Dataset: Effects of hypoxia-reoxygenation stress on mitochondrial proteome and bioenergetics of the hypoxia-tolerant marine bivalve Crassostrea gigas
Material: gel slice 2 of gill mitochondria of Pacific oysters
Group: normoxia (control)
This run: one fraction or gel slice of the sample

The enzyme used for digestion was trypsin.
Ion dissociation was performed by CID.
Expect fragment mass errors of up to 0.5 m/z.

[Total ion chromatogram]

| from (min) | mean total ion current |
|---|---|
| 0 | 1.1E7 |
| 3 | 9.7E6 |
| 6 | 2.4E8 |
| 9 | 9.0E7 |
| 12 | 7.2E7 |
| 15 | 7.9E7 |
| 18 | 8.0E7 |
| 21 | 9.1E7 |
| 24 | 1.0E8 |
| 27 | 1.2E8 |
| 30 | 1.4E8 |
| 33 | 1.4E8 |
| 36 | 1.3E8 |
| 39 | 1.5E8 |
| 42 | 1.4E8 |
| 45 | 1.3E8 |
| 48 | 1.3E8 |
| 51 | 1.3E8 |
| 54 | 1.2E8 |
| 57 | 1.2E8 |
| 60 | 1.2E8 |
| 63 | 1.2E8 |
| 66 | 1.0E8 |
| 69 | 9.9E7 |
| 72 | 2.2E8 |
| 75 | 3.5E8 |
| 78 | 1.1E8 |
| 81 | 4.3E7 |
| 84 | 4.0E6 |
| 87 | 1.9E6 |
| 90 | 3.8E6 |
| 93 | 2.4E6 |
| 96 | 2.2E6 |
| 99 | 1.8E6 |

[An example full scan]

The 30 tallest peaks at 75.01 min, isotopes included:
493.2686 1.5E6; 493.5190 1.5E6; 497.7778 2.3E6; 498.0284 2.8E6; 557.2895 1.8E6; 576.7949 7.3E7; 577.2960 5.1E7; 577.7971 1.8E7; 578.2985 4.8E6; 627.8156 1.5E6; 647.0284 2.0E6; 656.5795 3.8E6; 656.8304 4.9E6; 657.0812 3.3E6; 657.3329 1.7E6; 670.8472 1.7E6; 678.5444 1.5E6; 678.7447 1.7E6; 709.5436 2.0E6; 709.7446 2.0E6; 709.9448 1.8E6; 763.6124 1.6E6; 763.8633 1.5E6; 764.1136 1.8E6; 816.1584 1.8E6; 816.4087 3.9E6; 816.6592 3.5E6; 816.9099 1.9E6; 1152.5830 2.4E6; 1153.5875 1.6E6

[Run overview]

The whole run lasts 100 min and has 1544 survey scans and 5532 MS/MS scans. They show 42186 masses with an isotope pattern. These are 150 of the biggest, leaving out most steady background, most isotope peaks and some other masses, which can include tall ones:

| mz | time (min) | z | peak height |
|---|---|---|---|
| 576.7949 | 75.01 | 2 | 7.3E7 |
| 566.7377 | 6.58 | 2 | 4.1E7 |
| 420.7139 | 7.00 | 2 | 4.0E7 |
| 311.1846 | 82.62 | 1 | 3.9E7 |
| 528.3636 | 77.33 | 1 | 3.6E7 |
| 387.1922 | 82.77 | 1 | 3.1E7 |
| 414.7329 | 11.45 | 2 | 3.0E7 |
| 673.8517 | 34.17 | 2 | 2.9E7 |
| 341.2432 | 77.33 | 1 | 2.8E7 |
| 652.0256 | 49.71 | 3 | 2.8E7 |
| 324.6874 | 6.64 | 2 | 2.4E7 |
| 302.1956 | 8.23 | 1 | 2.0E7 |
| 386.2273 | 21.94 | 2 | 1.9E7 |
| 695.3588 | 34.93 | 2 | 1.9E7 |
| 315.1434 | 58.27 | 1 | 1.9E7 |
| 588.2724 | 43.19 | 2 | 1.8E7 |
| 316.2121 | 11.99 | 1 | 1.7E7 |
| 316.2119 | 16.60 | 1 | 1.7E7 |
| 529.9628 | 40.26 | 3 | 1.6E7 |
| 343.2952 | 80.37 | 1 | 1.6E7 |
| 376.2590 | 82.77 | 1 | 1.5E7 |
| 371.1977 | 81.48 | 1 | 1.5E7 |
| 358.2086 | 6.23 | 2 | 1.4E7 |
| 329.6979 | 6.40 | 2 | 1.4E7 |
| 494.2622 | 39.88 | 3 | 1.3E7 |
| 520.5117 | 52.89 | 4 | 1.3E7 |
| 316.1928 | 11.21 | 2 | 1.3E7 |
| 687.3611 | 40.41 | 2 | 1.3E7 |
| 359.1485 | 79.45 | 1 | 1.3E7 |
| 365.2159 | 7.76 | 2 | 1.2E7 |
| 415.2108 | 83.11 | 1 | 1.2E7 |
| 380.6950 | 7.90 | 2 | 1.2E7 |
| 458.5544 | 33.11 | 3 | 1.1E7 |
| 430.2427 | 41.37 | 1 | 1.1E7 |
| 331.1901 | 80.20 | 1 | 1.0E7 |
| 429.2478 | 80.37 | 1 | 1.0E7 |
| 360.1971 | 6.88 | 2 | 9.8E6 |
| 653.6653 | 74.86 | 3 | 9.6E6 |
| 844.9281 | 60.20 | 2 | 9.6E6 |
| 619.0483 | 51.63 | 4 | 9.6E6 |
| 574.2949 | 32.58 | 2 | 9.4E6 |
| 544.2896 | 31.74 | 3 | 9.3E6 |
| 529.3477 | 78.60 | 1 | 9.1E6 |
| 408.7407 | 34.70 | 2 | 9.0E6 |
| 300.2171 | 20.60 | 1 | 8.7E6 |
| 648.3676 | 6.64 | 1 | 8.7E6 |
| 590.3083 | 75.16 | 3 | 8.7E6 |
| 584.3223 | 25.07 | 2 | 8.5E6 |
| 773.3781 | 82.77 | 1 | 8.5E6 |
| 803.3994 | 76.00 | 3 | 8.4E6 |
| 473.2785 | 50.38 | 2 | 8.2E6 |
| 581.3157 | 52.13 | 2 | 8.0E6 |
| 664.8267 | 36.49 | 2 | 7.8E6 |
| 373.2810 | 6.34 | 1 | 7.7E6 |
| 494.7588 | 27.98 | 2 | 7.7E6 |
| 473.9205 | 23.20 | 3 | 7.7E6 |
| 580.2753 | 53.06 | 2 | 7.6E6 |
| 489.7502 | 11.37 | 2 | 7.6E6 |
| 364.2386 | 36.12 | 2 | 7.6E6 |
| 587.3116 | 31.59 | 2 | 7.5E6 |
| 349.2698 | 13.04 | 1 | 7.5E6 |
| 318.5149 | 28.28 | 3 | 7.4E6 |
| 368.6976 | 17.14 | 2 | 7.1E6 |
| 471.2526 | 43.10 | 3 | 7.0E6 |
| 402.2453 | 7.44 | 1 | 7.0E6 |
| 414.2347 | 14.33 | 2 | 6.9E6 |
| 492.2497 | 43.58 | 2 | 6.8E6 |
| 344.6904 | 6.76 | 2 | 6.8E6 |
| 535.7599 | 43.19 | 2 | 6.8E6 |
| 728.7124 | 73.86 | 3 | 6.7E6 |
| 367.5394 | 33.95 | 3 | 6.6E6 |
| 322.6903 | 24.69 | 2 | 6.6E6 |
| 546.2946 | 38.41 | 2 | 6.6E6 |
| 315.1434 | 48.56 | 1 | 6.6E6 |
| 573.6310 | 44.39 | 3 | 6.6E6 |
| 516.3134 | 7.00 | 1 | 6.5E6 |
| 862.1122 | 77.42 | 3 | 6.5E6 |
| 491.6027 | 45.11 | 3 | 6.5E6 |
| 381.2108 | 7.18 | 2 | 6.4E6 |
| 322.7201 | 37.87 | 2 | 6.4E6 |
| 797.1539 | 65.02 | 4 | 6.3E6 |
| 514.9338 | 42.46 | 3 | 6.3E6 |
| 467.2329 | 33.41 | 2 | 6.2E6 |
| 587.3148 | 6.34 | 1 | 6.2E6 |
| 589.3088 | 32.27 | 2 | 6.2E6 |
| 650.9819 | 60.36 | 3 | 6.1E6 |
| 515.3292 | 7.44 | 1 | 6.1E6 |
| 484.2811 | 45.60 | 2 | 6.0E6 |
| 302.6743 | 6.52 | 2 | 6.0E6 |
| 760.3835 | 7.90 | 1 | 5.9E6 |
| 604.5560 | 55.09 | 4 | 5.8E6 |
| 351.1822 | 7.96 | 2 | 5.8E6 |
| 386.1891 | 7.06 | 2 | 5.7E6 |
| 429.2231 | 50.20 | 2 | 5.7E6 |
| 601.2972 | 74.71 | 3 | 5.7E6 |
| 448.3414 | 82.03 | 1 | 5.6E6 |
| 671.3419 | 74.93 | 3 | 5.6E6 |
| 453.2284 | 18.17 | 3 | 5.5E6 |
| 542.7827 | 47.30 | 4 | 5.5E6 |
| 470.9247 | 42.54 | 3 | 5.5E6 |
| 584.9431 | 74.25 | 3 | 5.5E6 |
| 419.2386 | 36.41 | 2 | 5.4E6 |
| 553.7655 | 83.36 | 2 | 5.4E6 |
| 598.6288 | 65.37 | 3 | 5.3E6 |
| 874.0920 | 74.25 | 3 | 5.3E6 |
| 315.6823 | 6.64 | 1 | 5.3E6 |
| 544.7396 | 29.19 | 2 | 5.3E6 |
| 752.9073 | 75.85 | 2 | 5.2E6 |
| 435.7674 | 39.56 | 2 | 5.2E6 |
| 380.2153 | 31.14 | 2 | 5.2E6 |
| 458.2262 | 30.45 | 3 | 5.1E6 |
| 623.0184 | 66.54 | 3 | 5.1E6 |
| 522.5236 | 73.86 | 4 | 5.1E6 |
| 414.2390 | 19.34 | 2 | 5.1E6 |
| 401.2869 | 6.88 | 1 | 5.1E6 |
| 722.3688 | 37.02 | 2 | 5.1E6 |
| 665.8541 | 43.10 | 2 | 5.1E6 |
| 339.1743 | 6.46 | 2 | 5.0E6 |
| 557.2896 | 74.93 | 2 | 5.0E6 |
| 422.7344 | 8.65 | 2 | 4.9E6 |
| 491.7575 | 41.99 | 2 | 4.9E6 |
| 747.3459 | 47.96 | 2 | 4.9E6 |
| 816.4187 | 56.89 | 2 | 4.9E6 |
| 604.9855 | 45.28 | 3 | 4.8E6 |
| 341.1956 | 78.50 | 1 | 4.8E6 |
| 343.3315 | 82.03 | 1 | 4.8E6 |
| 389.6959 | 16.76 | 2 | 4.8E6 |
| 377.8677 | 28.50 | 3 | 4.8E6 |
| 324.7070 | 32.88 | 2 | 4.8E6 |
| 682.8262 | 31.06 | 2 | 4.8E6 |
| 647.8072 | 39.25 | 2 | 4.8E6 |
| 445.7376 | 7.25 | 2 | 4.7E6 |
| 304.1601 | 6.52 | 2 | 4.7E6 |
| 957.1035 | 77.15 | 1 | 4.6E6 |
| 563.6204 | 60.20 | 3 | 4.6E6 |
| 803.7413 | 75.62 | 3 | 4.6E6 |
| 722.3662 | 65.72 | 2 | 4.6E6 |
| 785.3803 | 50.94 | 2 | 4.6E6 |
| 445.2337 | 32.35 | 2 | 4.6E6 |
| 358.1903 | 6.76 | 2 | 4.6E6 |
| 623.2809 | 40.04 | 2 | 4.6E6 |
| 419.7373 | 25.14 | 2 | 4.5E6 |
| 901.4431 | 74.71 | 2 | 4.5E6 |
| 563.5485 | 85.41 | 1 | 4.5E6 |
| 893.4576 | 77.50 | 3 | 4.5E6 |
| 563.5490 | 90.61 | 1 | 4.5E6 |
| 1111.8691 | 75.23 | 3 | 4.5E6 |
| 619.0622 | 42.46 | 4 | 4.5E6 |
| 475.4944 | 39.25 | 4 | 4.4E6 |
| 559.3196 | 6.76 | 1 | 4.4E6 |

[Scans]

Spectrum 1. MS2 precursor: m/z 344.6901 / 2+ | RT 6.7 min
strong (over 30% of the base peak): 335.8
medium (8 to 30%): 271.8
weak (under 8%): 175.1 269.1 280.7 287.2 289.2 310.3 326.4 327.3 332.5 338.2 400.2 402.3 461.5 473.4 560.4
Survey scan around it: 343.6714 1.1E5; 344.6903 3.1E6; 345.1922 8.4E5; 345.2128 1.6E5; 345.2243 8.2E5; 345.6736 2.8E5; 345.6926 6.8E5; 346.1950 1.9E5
Matches:
1. AGSALNR (confidence 99%)
Explained peaks: 175.1 -> y1 +R; 289.2 -> y2 +N; 402.3 -> y3 +L; 473.4 -> y4 +A; 560.4 -> y5 +S; 280.7 -> y5++; 287.2 -> b4; 271.8 -> y5-H2O++; 335.8 -> p-H2O++

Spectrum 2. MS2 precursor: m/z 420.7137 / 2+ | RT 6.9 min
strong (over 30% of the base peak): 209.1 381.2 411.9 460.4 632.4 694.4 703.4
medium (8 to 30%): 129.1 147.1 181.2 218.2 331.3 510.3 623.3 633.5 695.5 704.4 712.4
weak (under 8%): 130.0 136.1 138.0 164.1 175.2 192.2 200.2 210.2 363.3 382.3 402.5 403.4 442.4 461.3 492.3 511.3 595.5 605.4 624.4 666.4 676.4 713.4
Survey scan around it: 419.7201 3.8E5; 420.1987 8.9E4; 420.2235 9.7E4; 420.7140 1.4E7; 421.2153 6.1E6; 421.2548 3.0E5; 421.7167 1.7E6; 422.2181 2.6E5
Matches:
1. HAGDELAK (confidence 99%)
Explained peaks: 147.1 -> y1 +K; 218.2 -> y2 +A; 331.3 -> y3 +L; 460.4 -> y4 +E; 632.4 -> y6 +GD; 703.4 -> y7 +A; 209.1 -> b2 +HA; 381.2 -> b4 +GD; 510.3 -> b5 +E; 623.3 -> b6 +L; 694.4 -> b7 +A; 129.1 -> y1-H2O; 200.2 -> y2-H2O; 363.3 -> b4-H2O; 492.3 -> b5-H2O; 605.4 -> b6-H2O; 676.4 -> b7-H2O; 181.2 -> a2; 666.4 -> a7; 411.9 -> p-H2O++; 382.3 -> b4 iso1; 461.3 -> y4 iso1; 511.3 -> b5 iso1; 624.4 -> b6 iso1; 633.5 -> y6 iso1; 695.5 -> b7 iso1; 704.4 -> y7 iso1

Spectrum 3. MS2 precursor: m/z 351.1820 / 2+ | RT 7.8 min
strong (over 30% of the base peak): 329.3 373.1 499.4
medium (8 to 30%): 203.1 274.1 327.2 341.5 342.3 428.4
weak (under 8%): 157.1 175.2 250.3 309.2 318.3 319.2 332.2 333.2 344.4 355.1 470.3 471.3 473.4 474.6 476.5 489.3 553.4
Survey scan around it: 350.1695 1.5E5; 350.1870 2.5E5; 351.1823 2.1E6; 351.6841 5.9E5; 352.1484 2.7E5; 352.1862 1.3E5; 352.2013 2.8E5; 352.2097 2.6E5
Matches:
1. SDAVPGR (confidence 99%)
Explained peaks: 329.3 -> y3 +PGR; 428.4 -> y4 +V; 499.4 -> y5 +A; 203.1 -> b2 +SD; 274.1 -> b3 +A; 373.1 -> b4 +V; 470.3 -> b5 +P; 157.1 -> y1-H2O; 355.1 -> b4-H2O; 342.3 -> p-H2O++

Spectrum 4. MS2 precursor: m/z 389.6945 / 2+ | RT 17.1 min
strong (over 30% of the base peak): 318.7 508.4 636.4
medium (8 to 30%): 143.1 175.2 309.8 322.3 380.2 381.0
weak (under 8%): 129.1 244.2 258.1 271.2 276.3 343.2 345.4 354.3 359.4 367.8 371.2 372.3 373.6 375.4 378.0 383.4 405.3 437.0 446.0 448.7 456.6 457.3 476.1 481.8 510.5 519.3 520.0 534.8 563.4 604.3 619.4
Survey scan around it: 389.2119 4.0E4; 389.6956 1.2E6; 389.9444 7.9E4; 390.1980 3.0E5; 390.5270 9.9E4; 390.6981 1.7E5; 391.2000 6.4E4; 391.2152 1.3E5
Matches:
1. AAQDAFR (confidence 95%)
Explained peaks: 175.2 -> y1 +R; 322.3 -> y2 +F; 508.4 -> y4 +DA; 636.4 -> y5 +Q; 318.7 -> y5++; 354.3 -> y6++ +A; 143.1 -> b2 +AA; 271.2 -> b3 +Q; 604.3 -> b6 +DAF; 619.4 -> y5-NH3; 309.8 -> y5-H2O++; 381.0 -> p-H2O++

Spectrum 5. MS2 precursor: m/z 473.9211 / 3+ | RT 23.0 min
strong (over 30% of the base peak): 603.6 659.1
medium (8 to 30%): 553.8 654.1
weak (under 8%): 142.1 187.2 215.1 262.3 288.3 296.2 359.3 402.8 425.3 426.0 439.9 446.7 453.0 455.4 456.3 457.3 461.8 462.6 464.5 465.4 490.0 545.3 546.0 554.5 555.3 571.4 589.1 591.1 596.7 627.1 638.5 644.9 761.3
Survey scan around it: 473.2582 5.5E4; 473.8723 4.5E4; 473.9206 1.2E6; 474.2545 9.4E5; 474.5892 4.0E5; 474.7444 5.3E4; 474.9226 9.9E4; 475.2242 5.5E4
Matches:
1. LTVQEGGM[+15.9949]KELAK (confidence 99%)
Explained peaks: 490.0 -> y9++; 553.8 -> y10++ +Q; 603.6 -> y11++ +V; 402.8 -> y11+++; 654.1 -> y12++ +T; 215.1 -> b2 +LT; 187.2 -> a2

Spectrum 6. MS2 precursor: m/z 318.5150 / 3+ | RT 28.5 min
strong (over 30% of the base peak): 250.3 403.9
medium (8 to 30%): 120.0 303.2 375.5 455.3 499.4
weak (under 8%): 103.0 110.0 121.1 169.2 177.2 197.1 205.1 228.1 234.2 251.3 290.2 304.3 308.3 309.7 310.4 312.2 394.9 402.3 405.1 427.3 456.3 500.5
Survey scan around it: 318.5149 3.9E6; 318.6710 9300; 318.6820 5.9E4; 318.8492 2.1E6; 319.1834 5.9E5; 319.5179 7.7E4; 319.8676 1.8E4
Matches:
1. FGIHPVAGR (confidence 99%)
Explained peaks: 303.2 -> y3 +AGR; 402.3 -> y4 +V; 499.4 -> y5 +P; 250.3 -> y5++; 375.5 -> y7++ +IH; 403.9 -> y8++ +G; 205.1 -> b2 +FG; 455.3 -> b4 +IH; 309.7 -> y6-H2O++; 177.2 -> a2; 120.0 -> imm F; 456.3 -> b4 iso1; 500.5 -> y5 iso1

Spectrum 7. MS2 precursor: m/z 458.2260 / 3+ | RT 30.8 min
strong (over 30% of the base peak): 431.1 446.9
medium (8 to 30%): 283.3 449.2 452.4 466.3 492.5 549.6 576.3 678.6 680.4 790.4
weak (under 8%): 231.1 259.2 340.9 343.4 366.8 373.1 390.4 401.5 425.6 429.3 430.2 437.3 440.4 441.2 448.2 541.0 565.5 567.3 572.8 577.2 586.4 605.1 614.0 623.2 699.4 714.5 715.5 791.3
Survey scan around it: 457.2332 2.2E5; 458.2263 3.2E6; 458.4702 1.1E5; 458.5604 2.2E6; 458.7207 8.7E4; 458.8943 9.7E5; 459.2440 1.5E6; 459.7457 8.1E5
Matches:
1. QFNGM[+15.9949]VDVYRK (confidence 99%)
Explained peaks: 466.3 -> y3 +YRK; 565.5 -> y4 +V; 283.3 -> y4++; 680.4 -> y5 +D; 340.9 -> y5++; 492.5 -> y8++ +GM[+15.9949]V; 549.6 -> y9++ +N; 446.9 -> b4; 259.2 -> b2-NH3; 429.3 -> b4-H2O; 576.3 -> b5-H2O; 790.4 -> b7-H2O; 452.4 -> p-H2O+++; 577.2 -> b5-H2O iso1; 791.3 -> b7-H2O iso1

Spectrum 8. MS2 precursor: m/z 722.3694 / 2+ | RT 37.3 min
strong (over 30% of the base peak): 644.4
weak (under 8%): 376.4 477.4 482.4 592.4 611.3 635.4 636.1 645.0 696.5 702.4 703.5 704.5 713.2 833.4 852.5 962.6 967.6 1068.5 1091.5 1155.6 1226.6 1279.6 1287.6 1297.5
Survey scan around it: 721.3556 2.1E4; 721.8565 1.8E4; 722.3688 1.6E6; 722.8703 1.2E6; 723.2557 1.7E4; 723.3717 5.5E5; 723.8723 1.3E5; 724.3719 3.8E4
Matches:
1. GVPVEEIQDTSAAK (confidence 99%)
Explained peaks: 592.4 -> y6; 833.4 -> y8 +IQ; 962.6 -> y9 +E; 1091.5 -> y10 +E; 644.4 -> y12++ +PV; 852.5 -> b8; 967.6 -> b9 +D; 1068.5 -> b10 +T; 1155.6 -> b11 +S; 1226.6 -> b12 +A; 1297.5 -> b13 +A; 703.5 -> y7-NH3; 635.4 -> y12-H2O++

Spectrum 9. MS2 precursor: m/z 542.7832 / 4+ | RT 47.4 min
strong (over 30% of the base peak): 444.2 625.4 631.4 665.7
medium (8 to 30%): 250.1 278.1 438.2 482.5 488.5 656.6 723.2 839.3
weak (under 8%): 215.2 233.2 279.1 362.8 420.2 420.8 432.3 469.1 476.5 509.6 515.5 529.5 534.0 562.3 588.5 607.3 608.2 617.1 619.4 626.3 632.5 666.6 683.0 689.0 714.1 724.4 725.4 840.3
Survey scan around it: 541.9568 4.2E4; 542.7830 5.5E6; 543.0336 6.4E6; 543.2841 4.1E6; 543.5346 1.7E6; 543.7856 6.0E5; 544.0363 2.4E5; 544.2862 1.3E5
Matches:
1. NYPSYVDPGTVPRPEIVHK (confidence 90%)
Explained peaks: 625.4 -> y5; 617.1 -> y11++; 665.7 -> y12++ +P; 723.2 -> y13++ +D; 482.5 -> y13+++; 631.4 -> y17+++; 278.1 -> b2 +NY; 839.3 -> b7; 656.6 -> y12-H2O++; 250.1 -> a2; 444.2 -> b4-H2O or y12+++; 488.5 -> y8++ or b9-H2O++; 626.3 -> y5 iso1; 840.3 -> b7 iso1

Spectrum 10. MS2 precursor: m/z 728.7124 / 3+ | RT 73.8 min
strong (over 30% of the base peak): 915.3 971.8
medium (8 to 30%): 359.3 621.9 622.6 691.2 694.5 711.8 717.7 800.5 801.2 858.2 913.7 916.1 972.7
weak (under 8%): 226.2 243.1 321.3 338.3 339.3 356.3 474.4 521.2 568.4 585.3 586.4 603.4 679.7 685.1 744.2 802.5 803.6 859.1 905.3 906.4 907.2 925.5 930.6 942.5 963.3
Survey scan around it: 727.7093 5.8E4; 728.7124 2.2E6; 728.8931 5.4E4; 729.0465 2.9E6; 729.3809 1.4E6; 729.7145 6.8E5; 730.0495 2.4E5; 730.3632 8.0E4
Matches:
1. NKLNDLEDALQQAKEDLAR (confidence 99%)
Explained peaks: 359.3 -> y3 +LAR; 474.4 -> y4 +D; 603.4 -> y5 +E; 802.5 -> y7 +AK; 930.6 -> y8 +Q; 621.9 -> y11++ +ALQ; 679.7 -> y12++ +D; 744.2 -> y13++ +E; 800.5 -> y14++ +L; 858.2 -> y15++ +D; 915.3 -> y16++ +N; 971.8 -> y17++ +L; 243.1 -> b2 +NK; 356.3 -> b3 +L; 942.5 -> b8; 913.7 -> b16++; 226.2 -> b2-NH3; 338.3 -> b3-H2O; 925.5 -> b8-NH3; 803.6 -> y7 iso1

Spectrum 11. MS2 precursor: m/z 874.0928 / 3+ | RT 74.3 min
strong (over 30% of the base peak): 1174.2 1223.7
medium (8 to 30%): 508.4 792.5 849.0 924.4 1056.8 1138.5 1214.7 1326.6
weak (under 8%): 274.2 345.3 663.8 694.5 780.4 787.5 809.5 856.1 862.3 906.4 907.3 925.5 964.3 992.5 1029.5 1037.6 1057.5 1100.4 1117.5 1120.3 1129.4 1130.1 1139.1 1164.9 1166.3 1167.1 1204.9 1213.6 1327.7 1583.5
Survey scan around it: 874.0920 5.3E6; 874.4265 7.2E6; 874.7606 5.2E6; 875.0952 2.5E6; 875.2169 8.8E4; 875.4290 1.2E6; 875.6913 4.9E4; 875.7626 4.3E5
Matches:
1. VISPSGTEEEALIQEIDDGEYAVR (confidence 99%)
Explained peaks: 274.2 -> y2 +VR; 345.3 -> y3 +A; 508.4 -> y4 +Y; 694.5 -> y6 +GE; 809.5 -> y7 +D; 924.4 -> y8 +D; 1037.6 -> y9 +I; 1204.9 -> y22++; 1029.5 -> b10; 1100.4 -> b11 +A; 1213.6 -> b12 +L; 1326.6 -> b13 +I; 663.8 -> b13++; 849.0 -> b16++ +QEI; 964.3 -> b18++ +DD; 992.5 -> b19++ +G; 1056.8 -> b20++ +E; 1138.5 -> b21++ +Y; 1174.2 -> b22++ +A; 1223.7 -> b23++ +V; 787.5 -> y14-H2O++; 1214.7 -> b23-H2O++; 792.5 -> b15++ or y7-NH3; 1327.7 -> b13 iso1

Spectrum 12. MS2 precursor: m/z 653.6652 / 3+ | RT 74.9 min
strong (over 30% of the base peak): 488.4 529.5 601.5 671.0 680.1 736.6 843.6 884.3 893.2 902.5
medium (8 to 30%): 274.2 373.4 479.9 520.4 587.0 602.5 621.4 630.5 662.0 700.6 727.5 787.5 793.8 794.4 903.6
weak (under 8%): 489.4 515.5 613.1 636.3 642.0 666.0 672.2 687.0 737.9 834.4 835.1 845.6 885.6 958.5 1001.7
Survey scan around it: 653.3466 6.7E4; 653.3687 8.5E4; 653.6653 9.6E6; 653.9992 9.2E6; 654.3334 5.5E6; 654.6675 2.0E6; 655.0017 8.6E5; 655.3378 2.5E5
Matches:
1. GHYTEGAELVDSVLDVVR (confidence 99%)
Explained peaks: 274.2 -> y2 +VR; 373.4 -> y3 +V; 488.4 -> y4 +D; 601.5 -> y5 +L; 700.6 -> y6 +V; 787.5 -> y7 +S; 902.5 -> y8 +D; 1001.7 -> y9 +V; 845.6 -> b8; 958.5 -> b9 +L; 479.9 -> b9++; 529.5 -> b10++ +V; 587.0 -> b11++ +D; 630.5 -> b12++ +S; 680.1 -> b13++ +V; 736.6 -> b14++ +L; 793.8 -> b15++ +D; 843.6 -> b16++ +V; 893.2 -> b17++ +V; 885.6 -> y8-NH3; 520.4 -> b10-H2O++; 621.4 -> b12-H2O++; 671.0 -> b13-H2O++; 727.5 -> b14-H2O++; 834.4 -> b16-H2O++; 489.4 -> y4 iso1; 602.5 -> y5 iso1; 903.6 -> y8 iso1

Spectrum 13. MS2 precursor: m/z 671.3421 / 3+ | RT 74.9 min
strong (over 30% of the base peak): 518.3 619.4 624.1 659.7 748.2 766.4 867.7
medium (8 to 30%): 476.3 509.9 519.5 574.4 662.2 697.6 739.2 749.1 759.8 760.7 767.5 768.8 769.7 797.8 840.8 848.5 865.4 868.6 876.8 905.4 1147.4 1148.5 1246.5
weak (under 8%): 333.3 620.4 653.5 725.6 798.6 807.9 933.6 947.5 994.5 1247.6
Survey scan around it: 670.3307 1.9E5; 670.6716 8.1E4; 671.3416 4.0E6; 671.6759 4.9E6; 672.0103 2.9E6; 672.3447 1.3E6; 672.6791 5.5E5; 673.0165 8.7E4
Matches:
1. FLSQPFQVAEVFTGQEGK (confidence 99%)
Explained peaks: 333.3 -> y3 +EGK; 518.3 -> y5 +GQ; 619.4 -> y6 +T; 766.4 -> y7 +F; 865.4 -> y8 +V; 994.5 -> y9 +E; 768.8 -> y14++; 876.8 -> y16++ +SQ; 476.3 -> b4; 848.5 -> b7 +PFQ; 947.5 -> b8 +V; 509.9 -> b9++ +A; 574.4 -> b10++ +E; 624.1 -> b11++ +V; 697.6 -> b12++ +F; 748.2 -> b13++ +T; 840.8 -> b15++ +GQ; 905.4 -> b16++ +E; 739.2 -> b13-H2O++; 519.5 -> y5 iso1; 620.4 -> y6 iso1; 767.5 -> y7 iso1

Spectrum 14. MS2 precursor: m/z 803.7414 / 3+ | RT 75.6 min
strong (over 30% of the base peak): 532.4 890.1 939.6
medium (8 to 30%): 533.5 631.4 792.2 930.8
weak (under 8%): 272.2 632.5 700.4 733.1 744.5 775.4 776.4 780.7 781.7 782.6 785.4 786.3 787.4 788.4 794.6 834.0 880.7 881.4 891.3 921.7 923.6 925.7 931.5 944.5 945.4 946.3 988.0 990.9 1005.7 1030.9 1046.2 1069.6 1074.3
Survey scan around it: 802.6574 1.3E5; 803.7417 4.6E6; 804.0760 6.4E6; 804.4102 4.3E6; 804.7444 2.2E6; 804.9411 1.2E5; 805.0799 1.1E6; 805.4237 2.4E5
Matches:
1. FDGALNVDLTEFQTNLVPYPR (confidence 90%)
Explained peaks: 272.2 -> y2 +PR; 532.4 -> y4 +PY; 631.4 -> y5 +V; 744.5 -> y6 +L; 733.1 -> y12++; 1074.3 -> y19++; 945.4 -> b9; 776.4 -> b14++; 890.1 -> b16++ +NL; 939.6 -> b17++ +V; 700.4 -> b7-NH3; 930.8 -> b17-H2O++; 533.5 -> y4 iso1; 632.5 -> y5 iso1; 946.3 -> b9 iso1

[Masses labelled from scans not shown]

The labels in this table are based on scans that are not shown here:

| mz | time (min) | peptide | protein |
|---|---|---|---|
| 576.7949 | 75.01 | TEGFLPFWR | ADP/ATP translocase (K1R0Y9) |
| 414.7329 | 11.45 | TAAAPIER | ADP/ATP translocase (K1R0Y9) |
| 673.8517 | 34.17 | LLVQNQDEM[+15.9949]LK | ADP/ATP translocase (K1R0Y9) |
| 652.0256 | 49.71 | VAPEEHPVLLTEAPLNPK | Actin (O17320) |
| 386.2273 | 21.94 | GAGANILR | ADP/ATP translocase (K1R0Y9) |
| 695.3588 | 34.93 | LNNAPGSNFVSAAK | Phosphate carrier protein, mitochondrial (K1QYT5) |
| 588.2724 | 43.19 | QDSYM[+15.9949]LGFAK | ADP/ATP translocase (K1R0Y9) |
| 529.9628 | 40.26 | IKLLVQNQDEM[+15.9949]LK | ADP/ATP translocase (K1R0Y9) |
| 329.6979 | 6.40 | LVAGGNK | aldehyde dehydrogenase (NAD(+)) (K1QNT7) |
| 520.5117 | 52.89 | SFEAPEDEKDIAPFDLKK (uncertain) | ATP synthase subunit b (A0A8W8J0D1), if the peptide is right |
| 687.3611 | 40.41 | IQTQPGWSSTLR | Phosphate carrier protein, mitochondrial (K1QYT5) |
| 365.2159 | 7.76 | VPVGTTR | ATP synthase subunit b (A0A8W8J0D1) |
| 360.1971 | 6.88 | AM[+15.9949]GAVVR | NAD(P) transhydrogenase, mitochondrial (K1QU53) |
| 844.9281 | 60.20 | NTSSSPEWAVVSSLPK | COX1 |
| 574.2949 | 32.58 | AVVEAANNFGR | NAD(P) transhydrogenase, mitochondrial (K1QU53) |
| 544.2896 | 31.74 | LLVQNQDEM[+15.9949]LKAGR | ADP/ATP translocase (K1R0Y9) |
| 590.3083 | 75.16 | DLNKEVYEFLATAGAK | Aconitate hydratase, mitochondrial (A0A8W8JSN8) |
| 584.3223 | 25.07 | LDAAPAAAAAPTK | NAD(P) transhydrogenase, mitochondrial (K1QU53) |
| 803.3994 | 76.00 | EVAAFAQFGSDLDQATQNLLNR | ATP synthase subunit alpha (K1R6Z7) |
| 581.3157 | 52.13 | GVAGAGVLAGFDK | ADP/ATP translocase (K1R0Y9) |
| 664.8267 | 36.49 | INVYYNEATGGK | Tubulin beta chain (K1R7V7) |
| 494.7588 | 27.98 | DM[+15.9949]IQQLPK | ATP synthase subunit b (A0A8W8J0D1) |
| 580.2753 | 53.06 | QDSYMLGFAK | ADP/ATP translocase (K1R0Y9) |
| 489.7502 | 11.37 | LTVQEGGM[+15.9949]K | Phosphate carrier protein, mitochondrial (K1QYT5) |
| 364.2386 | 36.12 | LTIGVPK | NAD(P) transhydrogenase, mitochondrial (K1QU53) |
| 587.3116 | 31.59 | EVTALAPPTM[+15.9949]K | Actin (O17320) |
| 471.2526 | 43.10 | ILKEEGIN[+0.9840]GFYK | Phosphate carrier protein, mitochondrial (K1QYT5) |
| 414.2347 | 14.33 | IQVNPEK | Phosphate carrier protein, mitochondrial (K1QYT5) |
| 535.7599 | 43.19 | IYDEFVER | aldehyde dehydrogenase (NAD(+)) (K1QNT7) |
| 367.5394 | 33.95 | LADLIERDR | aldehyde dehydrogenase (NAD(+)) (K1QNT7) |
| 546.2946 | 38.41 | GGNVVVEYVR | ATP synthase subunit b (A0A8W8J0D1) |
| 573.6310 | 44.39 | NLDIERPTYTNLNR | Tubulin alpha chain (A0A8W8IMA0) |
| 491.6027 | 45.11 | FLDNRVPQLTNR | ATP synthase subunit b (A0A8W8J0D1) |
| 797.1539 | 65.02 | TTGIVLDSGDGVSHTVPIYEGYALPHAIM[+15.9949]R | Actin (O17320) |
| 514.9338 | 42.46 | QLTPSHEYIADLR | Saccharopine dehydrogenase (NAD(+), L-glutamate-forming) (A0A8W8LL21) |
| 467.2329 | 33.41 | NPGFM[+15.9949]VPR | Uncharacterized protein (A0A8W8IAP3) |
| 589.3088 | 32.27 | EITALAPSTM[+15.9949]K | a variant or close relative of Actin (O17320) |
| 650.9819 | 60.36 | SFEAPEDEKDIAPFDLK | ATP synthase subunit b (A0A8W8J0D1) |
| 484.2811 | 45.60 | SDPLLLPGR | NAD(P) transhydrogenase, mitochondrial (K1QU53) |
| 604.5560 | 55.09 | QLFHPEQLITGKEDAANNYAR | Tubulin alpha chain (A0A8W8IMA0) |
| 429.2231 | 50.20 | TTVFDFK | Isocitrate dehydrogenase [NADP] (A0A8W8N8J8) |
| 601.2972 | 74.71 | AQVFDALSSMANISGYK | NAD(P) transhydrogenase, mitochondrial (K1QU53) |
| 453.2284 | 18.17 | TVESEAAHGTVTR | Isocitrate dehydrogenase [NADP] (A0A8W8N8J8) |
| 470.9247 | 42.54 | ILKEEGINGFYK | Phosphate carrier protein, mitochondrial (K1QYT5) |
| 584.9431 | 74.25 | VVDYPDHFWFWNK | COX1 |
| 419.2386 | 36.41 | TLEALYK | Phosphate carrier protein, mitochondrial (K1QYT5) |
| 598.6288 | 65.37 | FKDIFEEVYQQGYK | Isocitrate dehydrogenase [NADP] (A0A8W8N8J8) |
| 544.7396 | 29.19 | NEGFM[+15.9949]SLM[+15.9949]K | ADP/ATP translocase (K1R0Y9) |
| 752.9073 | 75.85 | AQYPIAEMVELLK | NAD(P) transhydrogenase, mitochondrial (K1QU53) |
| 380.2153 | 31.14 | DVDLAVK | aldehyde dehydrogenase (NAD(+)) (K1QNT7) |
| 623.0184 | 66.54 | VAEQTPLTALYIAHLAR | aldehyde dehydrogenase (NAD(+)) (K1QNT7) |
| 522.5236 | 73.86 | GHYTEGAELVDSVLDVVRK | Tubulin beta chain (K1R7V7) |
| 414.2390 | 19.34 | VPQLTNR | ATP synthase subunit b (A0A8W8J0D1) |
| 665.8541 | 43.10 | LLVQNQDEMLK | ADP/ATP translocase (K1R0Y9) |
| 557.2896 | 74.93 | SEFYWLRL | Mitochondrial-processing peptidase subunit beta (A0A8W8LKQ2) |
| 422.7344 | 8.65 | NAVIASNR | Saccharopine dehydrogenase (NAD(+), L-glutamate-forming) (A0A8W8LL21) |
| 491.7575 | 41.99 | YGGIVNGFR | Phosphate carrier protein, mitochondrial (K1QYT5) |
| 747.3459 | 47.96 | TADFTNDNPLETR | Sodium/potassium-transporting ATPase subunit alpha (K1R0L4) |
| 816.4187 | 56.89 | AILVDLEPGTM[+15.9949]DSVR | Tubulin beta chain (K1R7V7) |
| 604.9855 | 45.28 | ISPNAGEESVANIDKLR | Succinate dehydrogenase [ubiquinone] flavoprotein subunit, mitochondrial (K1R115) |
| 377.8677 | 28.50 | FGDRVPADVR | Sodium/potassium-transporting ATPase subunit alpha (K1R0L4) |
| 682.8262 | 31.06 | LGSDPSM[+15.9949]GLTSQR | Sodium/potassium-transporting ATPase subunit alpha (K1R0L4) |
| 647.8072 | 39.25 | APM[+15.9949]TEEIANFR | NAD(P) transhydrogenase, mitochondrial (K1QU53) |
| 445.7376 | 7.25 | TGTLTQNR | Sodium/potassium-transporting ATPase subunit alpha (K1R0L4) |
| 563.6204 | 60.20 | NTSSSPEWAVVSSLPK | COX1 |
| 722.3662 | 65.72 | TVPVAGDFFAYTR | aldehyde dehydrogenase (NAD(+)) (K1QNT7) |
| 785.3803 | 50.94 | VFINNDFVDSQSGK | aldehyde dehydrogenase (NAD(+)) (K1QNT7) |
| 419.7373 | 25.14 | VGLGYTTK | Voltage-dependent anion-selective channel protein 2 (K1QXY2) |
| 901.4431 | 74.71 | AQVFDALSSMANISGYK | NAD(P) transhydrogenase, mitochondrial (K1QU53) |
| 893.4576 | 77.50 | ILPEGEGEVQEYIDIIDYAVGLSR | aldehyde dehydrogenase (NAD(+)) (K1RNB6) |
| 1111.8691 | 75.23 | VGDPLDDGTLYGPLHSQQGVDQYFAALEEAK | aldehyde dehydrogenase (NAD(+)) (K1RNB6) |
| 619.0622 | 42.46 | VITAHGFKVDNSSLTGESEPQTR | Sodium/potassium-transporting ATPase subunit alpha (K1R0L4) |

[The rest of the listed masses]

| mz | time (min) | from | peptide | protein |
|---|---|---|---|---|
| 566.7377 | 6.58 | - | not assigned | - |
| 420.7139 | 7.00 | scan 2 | HAGDELAK | COX1 |
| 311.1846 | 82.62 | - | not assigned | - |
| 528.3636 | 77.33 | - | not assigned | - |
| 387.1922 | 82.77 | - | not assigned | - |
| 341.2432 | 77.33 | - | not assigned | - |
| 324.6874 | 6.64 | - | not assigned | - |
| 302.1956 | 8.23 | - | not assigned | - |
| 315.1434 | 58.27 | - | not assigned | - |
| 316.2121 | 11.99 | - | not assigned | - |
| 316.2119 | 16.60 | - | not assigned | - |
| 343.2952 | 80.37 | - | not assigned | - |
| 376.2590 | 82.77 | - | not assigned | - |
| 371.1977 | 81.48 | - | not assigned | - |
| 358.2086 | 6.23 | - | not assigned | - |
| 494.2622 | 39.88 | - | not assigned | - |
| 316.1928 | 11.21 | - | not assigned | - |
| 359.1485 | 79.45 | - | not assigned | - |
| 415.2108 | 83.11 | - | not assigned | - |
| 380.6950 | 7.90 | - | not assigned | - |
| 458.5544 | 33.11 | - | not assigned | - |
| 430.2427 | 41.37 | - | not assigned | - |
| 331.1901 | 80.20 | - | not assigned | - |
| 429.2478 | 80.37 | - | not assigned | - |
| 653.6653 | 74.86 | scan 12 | GHYTEGAELVDSVLDVVR | Tubulin beta chain (K1R7V7) |
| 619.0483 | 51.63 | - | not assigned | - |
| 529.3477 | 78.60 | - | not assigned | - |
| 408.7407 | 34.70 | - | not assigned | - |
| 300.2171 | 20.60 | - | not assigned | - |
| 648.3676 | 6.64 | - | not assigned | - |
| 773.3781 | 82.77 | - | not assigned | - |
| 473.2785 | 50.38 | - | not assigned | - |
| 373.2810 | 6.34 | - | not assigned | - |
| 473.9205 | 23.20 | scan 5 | LTVQEGGM[+15.9949]KELAK | Phosphate carrier protein, mitochondrial (K1QYT5) |
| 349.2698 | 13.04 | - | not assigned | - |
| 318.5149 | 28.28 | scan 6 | FGIHPVAGR | NAD(P) transhydrogenase, mitochondrial (K1QU53) |
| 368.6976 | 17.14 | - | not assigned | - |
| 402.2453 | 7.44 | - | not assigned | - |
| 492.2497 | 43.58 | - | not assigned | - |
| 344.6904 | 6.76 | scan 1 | AGSALNR | Aconitate hydratase, mitochondrial (A0A8W8JSN8) |
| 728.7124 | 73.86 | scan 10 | NKLNDLEDALQQAKEDLAR | KRT1 of Homo sapiens (or a close relative), a contaminant |
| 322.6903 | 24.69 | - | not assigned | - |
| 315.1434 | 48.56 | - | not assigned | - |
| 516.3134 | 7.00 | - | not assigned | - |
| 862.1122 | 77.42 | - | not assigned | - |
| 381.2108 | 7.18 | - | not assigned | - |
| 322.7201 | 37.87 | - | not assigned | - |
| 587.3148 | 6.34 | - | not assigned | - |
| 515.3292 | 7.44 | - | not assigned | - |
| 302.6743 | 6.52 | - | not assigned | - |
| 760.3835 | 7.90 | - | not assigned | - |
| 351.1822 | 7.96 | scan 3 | SDAVPGR | COX2 |
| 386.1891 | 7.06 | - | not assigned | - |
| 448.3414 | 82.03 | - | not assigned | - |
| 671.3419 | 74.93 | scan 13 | FLSQPFQVAEVFTGQEGK | ATP synthase subunit beta (A0A8W8M9U1) |
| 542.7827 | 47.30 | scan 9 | NYPSYVDPGTVPRPEIVHK | ATP synthase subunit b (A0A8W8J0D1) |
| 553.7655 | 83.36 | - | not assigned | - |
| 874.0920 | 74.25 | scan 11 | VISPSGTEEEALIQEIDDGEYAVR | Filamin-C (K1PW06) |
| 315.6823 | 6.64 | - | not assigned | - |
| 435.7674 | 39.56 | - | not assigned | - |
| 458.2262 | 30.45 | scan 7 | QFNGM[+15.9949]VDVYRK | ADP/ATP translocase (K1R0Y9) |
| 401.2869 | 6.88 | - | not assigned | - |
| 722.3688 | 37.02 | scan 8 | GVPVEEIQDTSAAK | Sodium/potassium-transporting ATPase subunit alpha (K1R0L4) |
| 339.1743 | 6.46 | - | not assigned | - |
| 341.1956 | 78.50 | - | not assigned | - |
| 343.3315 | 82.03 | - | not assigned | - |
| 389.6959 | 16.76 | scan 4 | AAQDAFR | aldehyde dehydrogenase (NAD(+)) (K1QNT7) |
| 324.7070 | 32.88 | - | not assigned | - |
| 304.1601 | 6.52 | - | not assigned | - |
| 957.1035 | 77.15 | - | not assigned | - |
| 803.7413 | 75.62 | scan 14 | FDGALNVDLTEFQTNLVPYPR | Tubulin alpha chain (A0A8W8IMA0) |
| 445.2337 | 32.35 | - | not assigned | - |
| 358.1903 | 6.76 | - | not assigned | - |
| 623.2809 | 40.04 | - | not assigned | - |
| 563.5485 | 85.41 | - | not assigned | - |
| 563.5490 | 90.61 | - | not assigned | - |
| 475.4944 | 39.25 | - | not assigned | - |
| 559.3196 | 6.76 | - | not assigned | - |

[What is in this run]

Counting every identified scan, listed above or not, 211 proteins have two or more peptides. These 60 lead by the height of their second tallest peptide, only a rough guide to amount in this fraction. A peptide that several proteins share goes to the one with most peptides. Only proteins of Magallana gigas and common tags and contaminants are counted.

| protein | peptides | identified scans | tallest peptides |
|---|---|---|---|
| ADP/ATP translocase (CGI_10025401, K1R0Y9, Magallana gigas) | 17 | 66 | 7.3E7 3.0E7 2.9E7 |
| Actin (O17320, Magallana gigas) | 33 | 75 | 2.8E7 1.7E7 1.2E7 |
| Phosphate carrier protein, mitochondrial (CGI_10012871, K1QYT5, Magallana gigas) | 13 | 26 | 1.9E7 1.3E7 7.7E6 |
| ATP synthase subunit b (A0A8W8J0D1, Magallana gigas) | 23 | 49 | 1.3E7 1.2E7 7.7E6 |
| Cytochrome c oxidase subunit 1 (COX1, A0A0G2R554, Magallana gigas) | 4 | 6 | 4.0E7 9.6E6 5.5E6 |
| NAD(P) transhydrogenase, mitochondrial (CGI_10012611, K1QU53, Magallana gigas) | 33 | 86 | 9.8E6 9.4E6 8.5E6 |
| Tubulin beta chain (CGI_10012330, K1R7V7, Magallana gigas) | 22 | 48 | 9.6E6 7.8E6 5.1E6 |
| Aconitate hydratase, mitochondrial (A0A8W8JSN8, Magallana gigas) | 29 | 45 | 8.7E6 6.8E6 3.9E6 |
| aldehyde dehydrogenase (NAD(+)) (CGI_10012671, K1QNT7, Magallana gigas) | 22 | 41 | 1.4E7 6.8E6 6.6E6 |
| Tubulin alpha chain (A0A8W8IMA0, Magallana gigas) | 17 | 43 | 8.4E6 6.6E6 5.8E6 |
| Keratin, type II cytoskeletal 1 (KRT1, P04264, Homo sapiens), a common contaminant | 18 | 23 | 6.7E6 6.4E6 3.6E6 |
| Cytochrome c oxidase subunit 2 (COX2, A0A0G2R561, Magallana gigas) | 2 | 2 | 7.0E6 5.8E6 |
| Isocitrate dehydrogenase [NADP] (A0A8W8N8J8, Magallana gigas) | 22 | 40 | 5.7E6 5.5E6 5.3E6 |
| ATP synthase subunit alpha (CGI_10024501, K1R6Z7, Magallana gigas) | 24 | 29 | 8.4E6 5.1E6 4.6E6 |
| Sodium/potassium-transporting ATPase subunit alpha (CGI_10005591, K1R0L4, Magallana gigas) | 40 | 69 | 5.1E6 4.9E6 4.8E6 |
| Saccharopine dehydrogenase (NAD(+), L-glutamate-forming) (A0A8W8LL21, Magallana gigas) | 32 | 46 | 6.3E6 4.9E6 4.2E6 |
| ATP synthase subunit beta (A0A8W8M9U1, Magallana gigas) | 24 | 41 | 5.6E6 4.5E6 3.6E6 |
| aldehyde dehydrogenase (NAD(+)) (CGI_10015523, K1RNB6, Magallana gigas) | 19 | 24 | 4.5E6 4.5E6 2.4E6 |
| Voltage-dependent anion-selective channel protein 2 (CGI_10008722, K1QXY2, Magallana gigas) | 12 | 18 | 4.5E6 4.2E6 3.7E6 |
| Dolichyl-diphosphooligosaccharide--protein glycosyltransferase subunit STT3A (A0A8W8NHW1, Magallana gigas) | 10 | 10 | 3.6E6 3.5E6 1.8E6 |
| Filamin-C (CGI_10003521, K1PW06, Magallana gigas) | 76 | 89 | 5.3E6 3.4E6 3.2E6 |
| Citrate synthase (A0A8W8MUL8, Magallana gigas) | 12 | 17 | 3.8E6 3.3E6 2.0E6 |
| Uncharacterized protein (A0A8W8IAP3, Magallana gigas) | 4 | 6 | 6.2E6 3.3E6 2.6E6 |
| Myosin heavy chain, striated muscle (CGI_10022093, K1RSS3, Magallana gigas) | 2 | 2 | 3.6E6 3.3E6 |
| Myosin heavy chain, striated muscle (CGI_10025109, K1QRU8, Magallana gigas) | 21 | 25 | 4.4E6 3.2E6 2.1E6 |
| methylmalonate-semialdehyde dehydrogenase (CoA acylating) (CGI_10016140, K1R252, Magallana gigas) | 16 | 22 | 3.4E6 3.1E6 2.4E6 |
| Microsomal glutathione S-transferase 1 (A0A8W8LAE1, Magallana gigas) | 6 | 9 | 3.6E6 3.0E6 1.1E6 |
| Trifunctional enzyme subunit alpha, mitochondrial (CGI_10023439, K1QSX8, Magallana gigas) | 22 | 32 | 3.6E6 2.9E6 2.4E6 |
| NAD(P)H oxidase (H2O2-forming) (A0A8W8MSM9, Magallana gigas) | 34 | 41 | 3.4E6 2.8E6 2.5E6 |
| Succinate-semialdehyde dehydrogenase, mitochondrial (CGI_10008392, K1PV02, Magallana gigas) | 20 | 24 | 3.3E6 2.8E6 2.7E6 |
| Succinate dehydrogenase [ubiquinone] flavoprotein subunit, mitochondrial (CGI_10022522, K1R115, Magallana gigas) | 14 | 21 | 4.8E6 2.8E6 2.1E6 |
| 2-oxoglutarate dehydrogenase, mitochondrial (A0A8W8HLX2, Magallana gigas) | 19 | 27 | 2.9E6 2.7E6 2.0E6 |
| Polyubiquitin (Q75W47, Magallana gigas) | 4 | 8 | 3.4E6 2.7E6 1.3E6 |
| glutamate dehydrogenase [NAD(P)(+)] (CGI_10017227, K1QRQ2, Magallana gigas) | 18 | 21 | 2.9E6 2.6E6 2.4E6 |
| 10-formyltetrahydrofolate dehydrogenase (A0A8W8LWV5, Magallana gigas) | 23 | 31 | 2.7E6 2.5E6 2.4E6 |
| C2 domain-containing protein (A0A8W8J0S9, Magallana gigas) | 32 | 38 | 4.0E6 2.4E6 2.2E6 |
| UDP-glucose:glycoprotein glucosyltransferase 1 (CGI_10019410, K1RTD6, Magallana gigas) | 33 | 39 | 3.2E6 2.2E6 2.2E6 |
| Calcium-transporting ATPase (CGI_10022016, K1QA13, Magallana gigas) | 16 | 21 | 3.0E6 2.1E6 1.9E6 |
| Pyruvate carboxylase (A0A8W8HSZ2, Magallana gigas) | 16 | 20 | 2.1E6 2.1E6 2.0E6 |
| Fibropellin-1 (A0A8W8JHD7, Magallana gigas) | 24 | 27 | 4.2E6 2.0E6 1.6E6 |
| Paramyosin (CGI_10025110, K1R1B3, Magallana gigas) | 21 | 26 | 2.6E6 2.0E6 1.6E6 |
| ABC-type glutathione-S-conjugate transporter (A0A8W8KS48, Magallana gigas) | 21 | 22 | 2.9E6 2.0E6 1.8E6 |
| Mitochondrial-processing peptidase subunit beta (A0A8W8LKQ2, Magallana gigas) | 18 | 22 | 5.0E6 2.0E6 1.7E6 |
| Propionyl-CoA carboxylase alpha chain, mitochondrial (A0A8W8IXM5, Magallana gigas) | 14 | 18 | 1.9E6 1.9E6 1.7E6 |
| Mitochondrial import receptor subunit TOM70 (A0A8W8KPE4, Magallana gigas) | 12 | 14 | 2.8E6 1.9E6 1.2E6 |
| Uncharacterized protein yfeX (CGI_10018053, K1RBF6, Magallana gigas) | 9 | 10 | 2.0E6 1.9E6 1.7E6 |
| Mechanosensory protein 2 (CGI_10014243, K1Q525, Magallana gigas) | 9 | 9 | 1.9E6 1.8E6 1.8E6 |
| Myosin heavy chain, non-muscle (CGI_10008717, K1QXX7, Magallana gigas) | 36 | 42 | 2.0E6 1.7E6 1.5E6 |
| Malic enzyme (A0A8W8JA78, Magallana gigas) | 16 | 18 | 1.8E6 1.7E6 1.7E6 |
| Heat shock protein 60 (A0A8W8MC43, Magallana gigas) | 7 | 9 | 2.8E6 1.7E6 1.1E6 |
| Talin-1 (A0A8W8NQ89, Magallana gigas) | 50 | 55 | 1.8E6 1.6E6 1.5E6 |
| CD109 antigen (CGI_10023706, K1QTV1, Magallana gigas) | 23 | 26 | 2.3E6 1.6E6 1.2E6 |
| Transglutaminase-like domain-containing protein (A0A8W8ILL9, Magallana gigas) | 14 | 14 | 1.9E6 1.6E6 1.4E6 |
| Cytochrome b-c1 complex subunit 2, mitochondrial (A0A8W8MH45, Magallana gigas) | 11 | 14 | 3.7E6 1.6E6 1.1E6 |
| Keratin, type I cytoskeletal 10 (KRT10, P13645, Homo sapiens), a common contaminant | 9 | 10 | 1.8E6 1.6E6 9.6E5 |
| Keratin, type I cytoskeletal 9 (KRT9, P35527, Homo sapiens), a common contaminant | 13 | 16 | 2.5E6 1.5E6 1.3E6 |
| Propionyl-CoA carboxylase beta chain, mitochondrial (CGI_10018049, K1RNB5, Magallana gigas) | 8 | 11 | 2.7E6 1.5E6 9.6E5 |
| Ras GTPase-activating-like protein IQGAP1 (A0A8W8HS48, Magallana gigas) | 26 | 26 | 1.6E6 1.4E6 1.1E6 |
| Calcium-transporting ATPase (A0A8W8LZZ6, Magallana gigas) | 20 | 24 | 2.4E6 1.4E6 1.3E6 |
| Protein disulfide-isomerase (A0A8W8IB15, Magallana gigas) | 12 | 12 | 2.0E6 1.4E6 8.7E5 |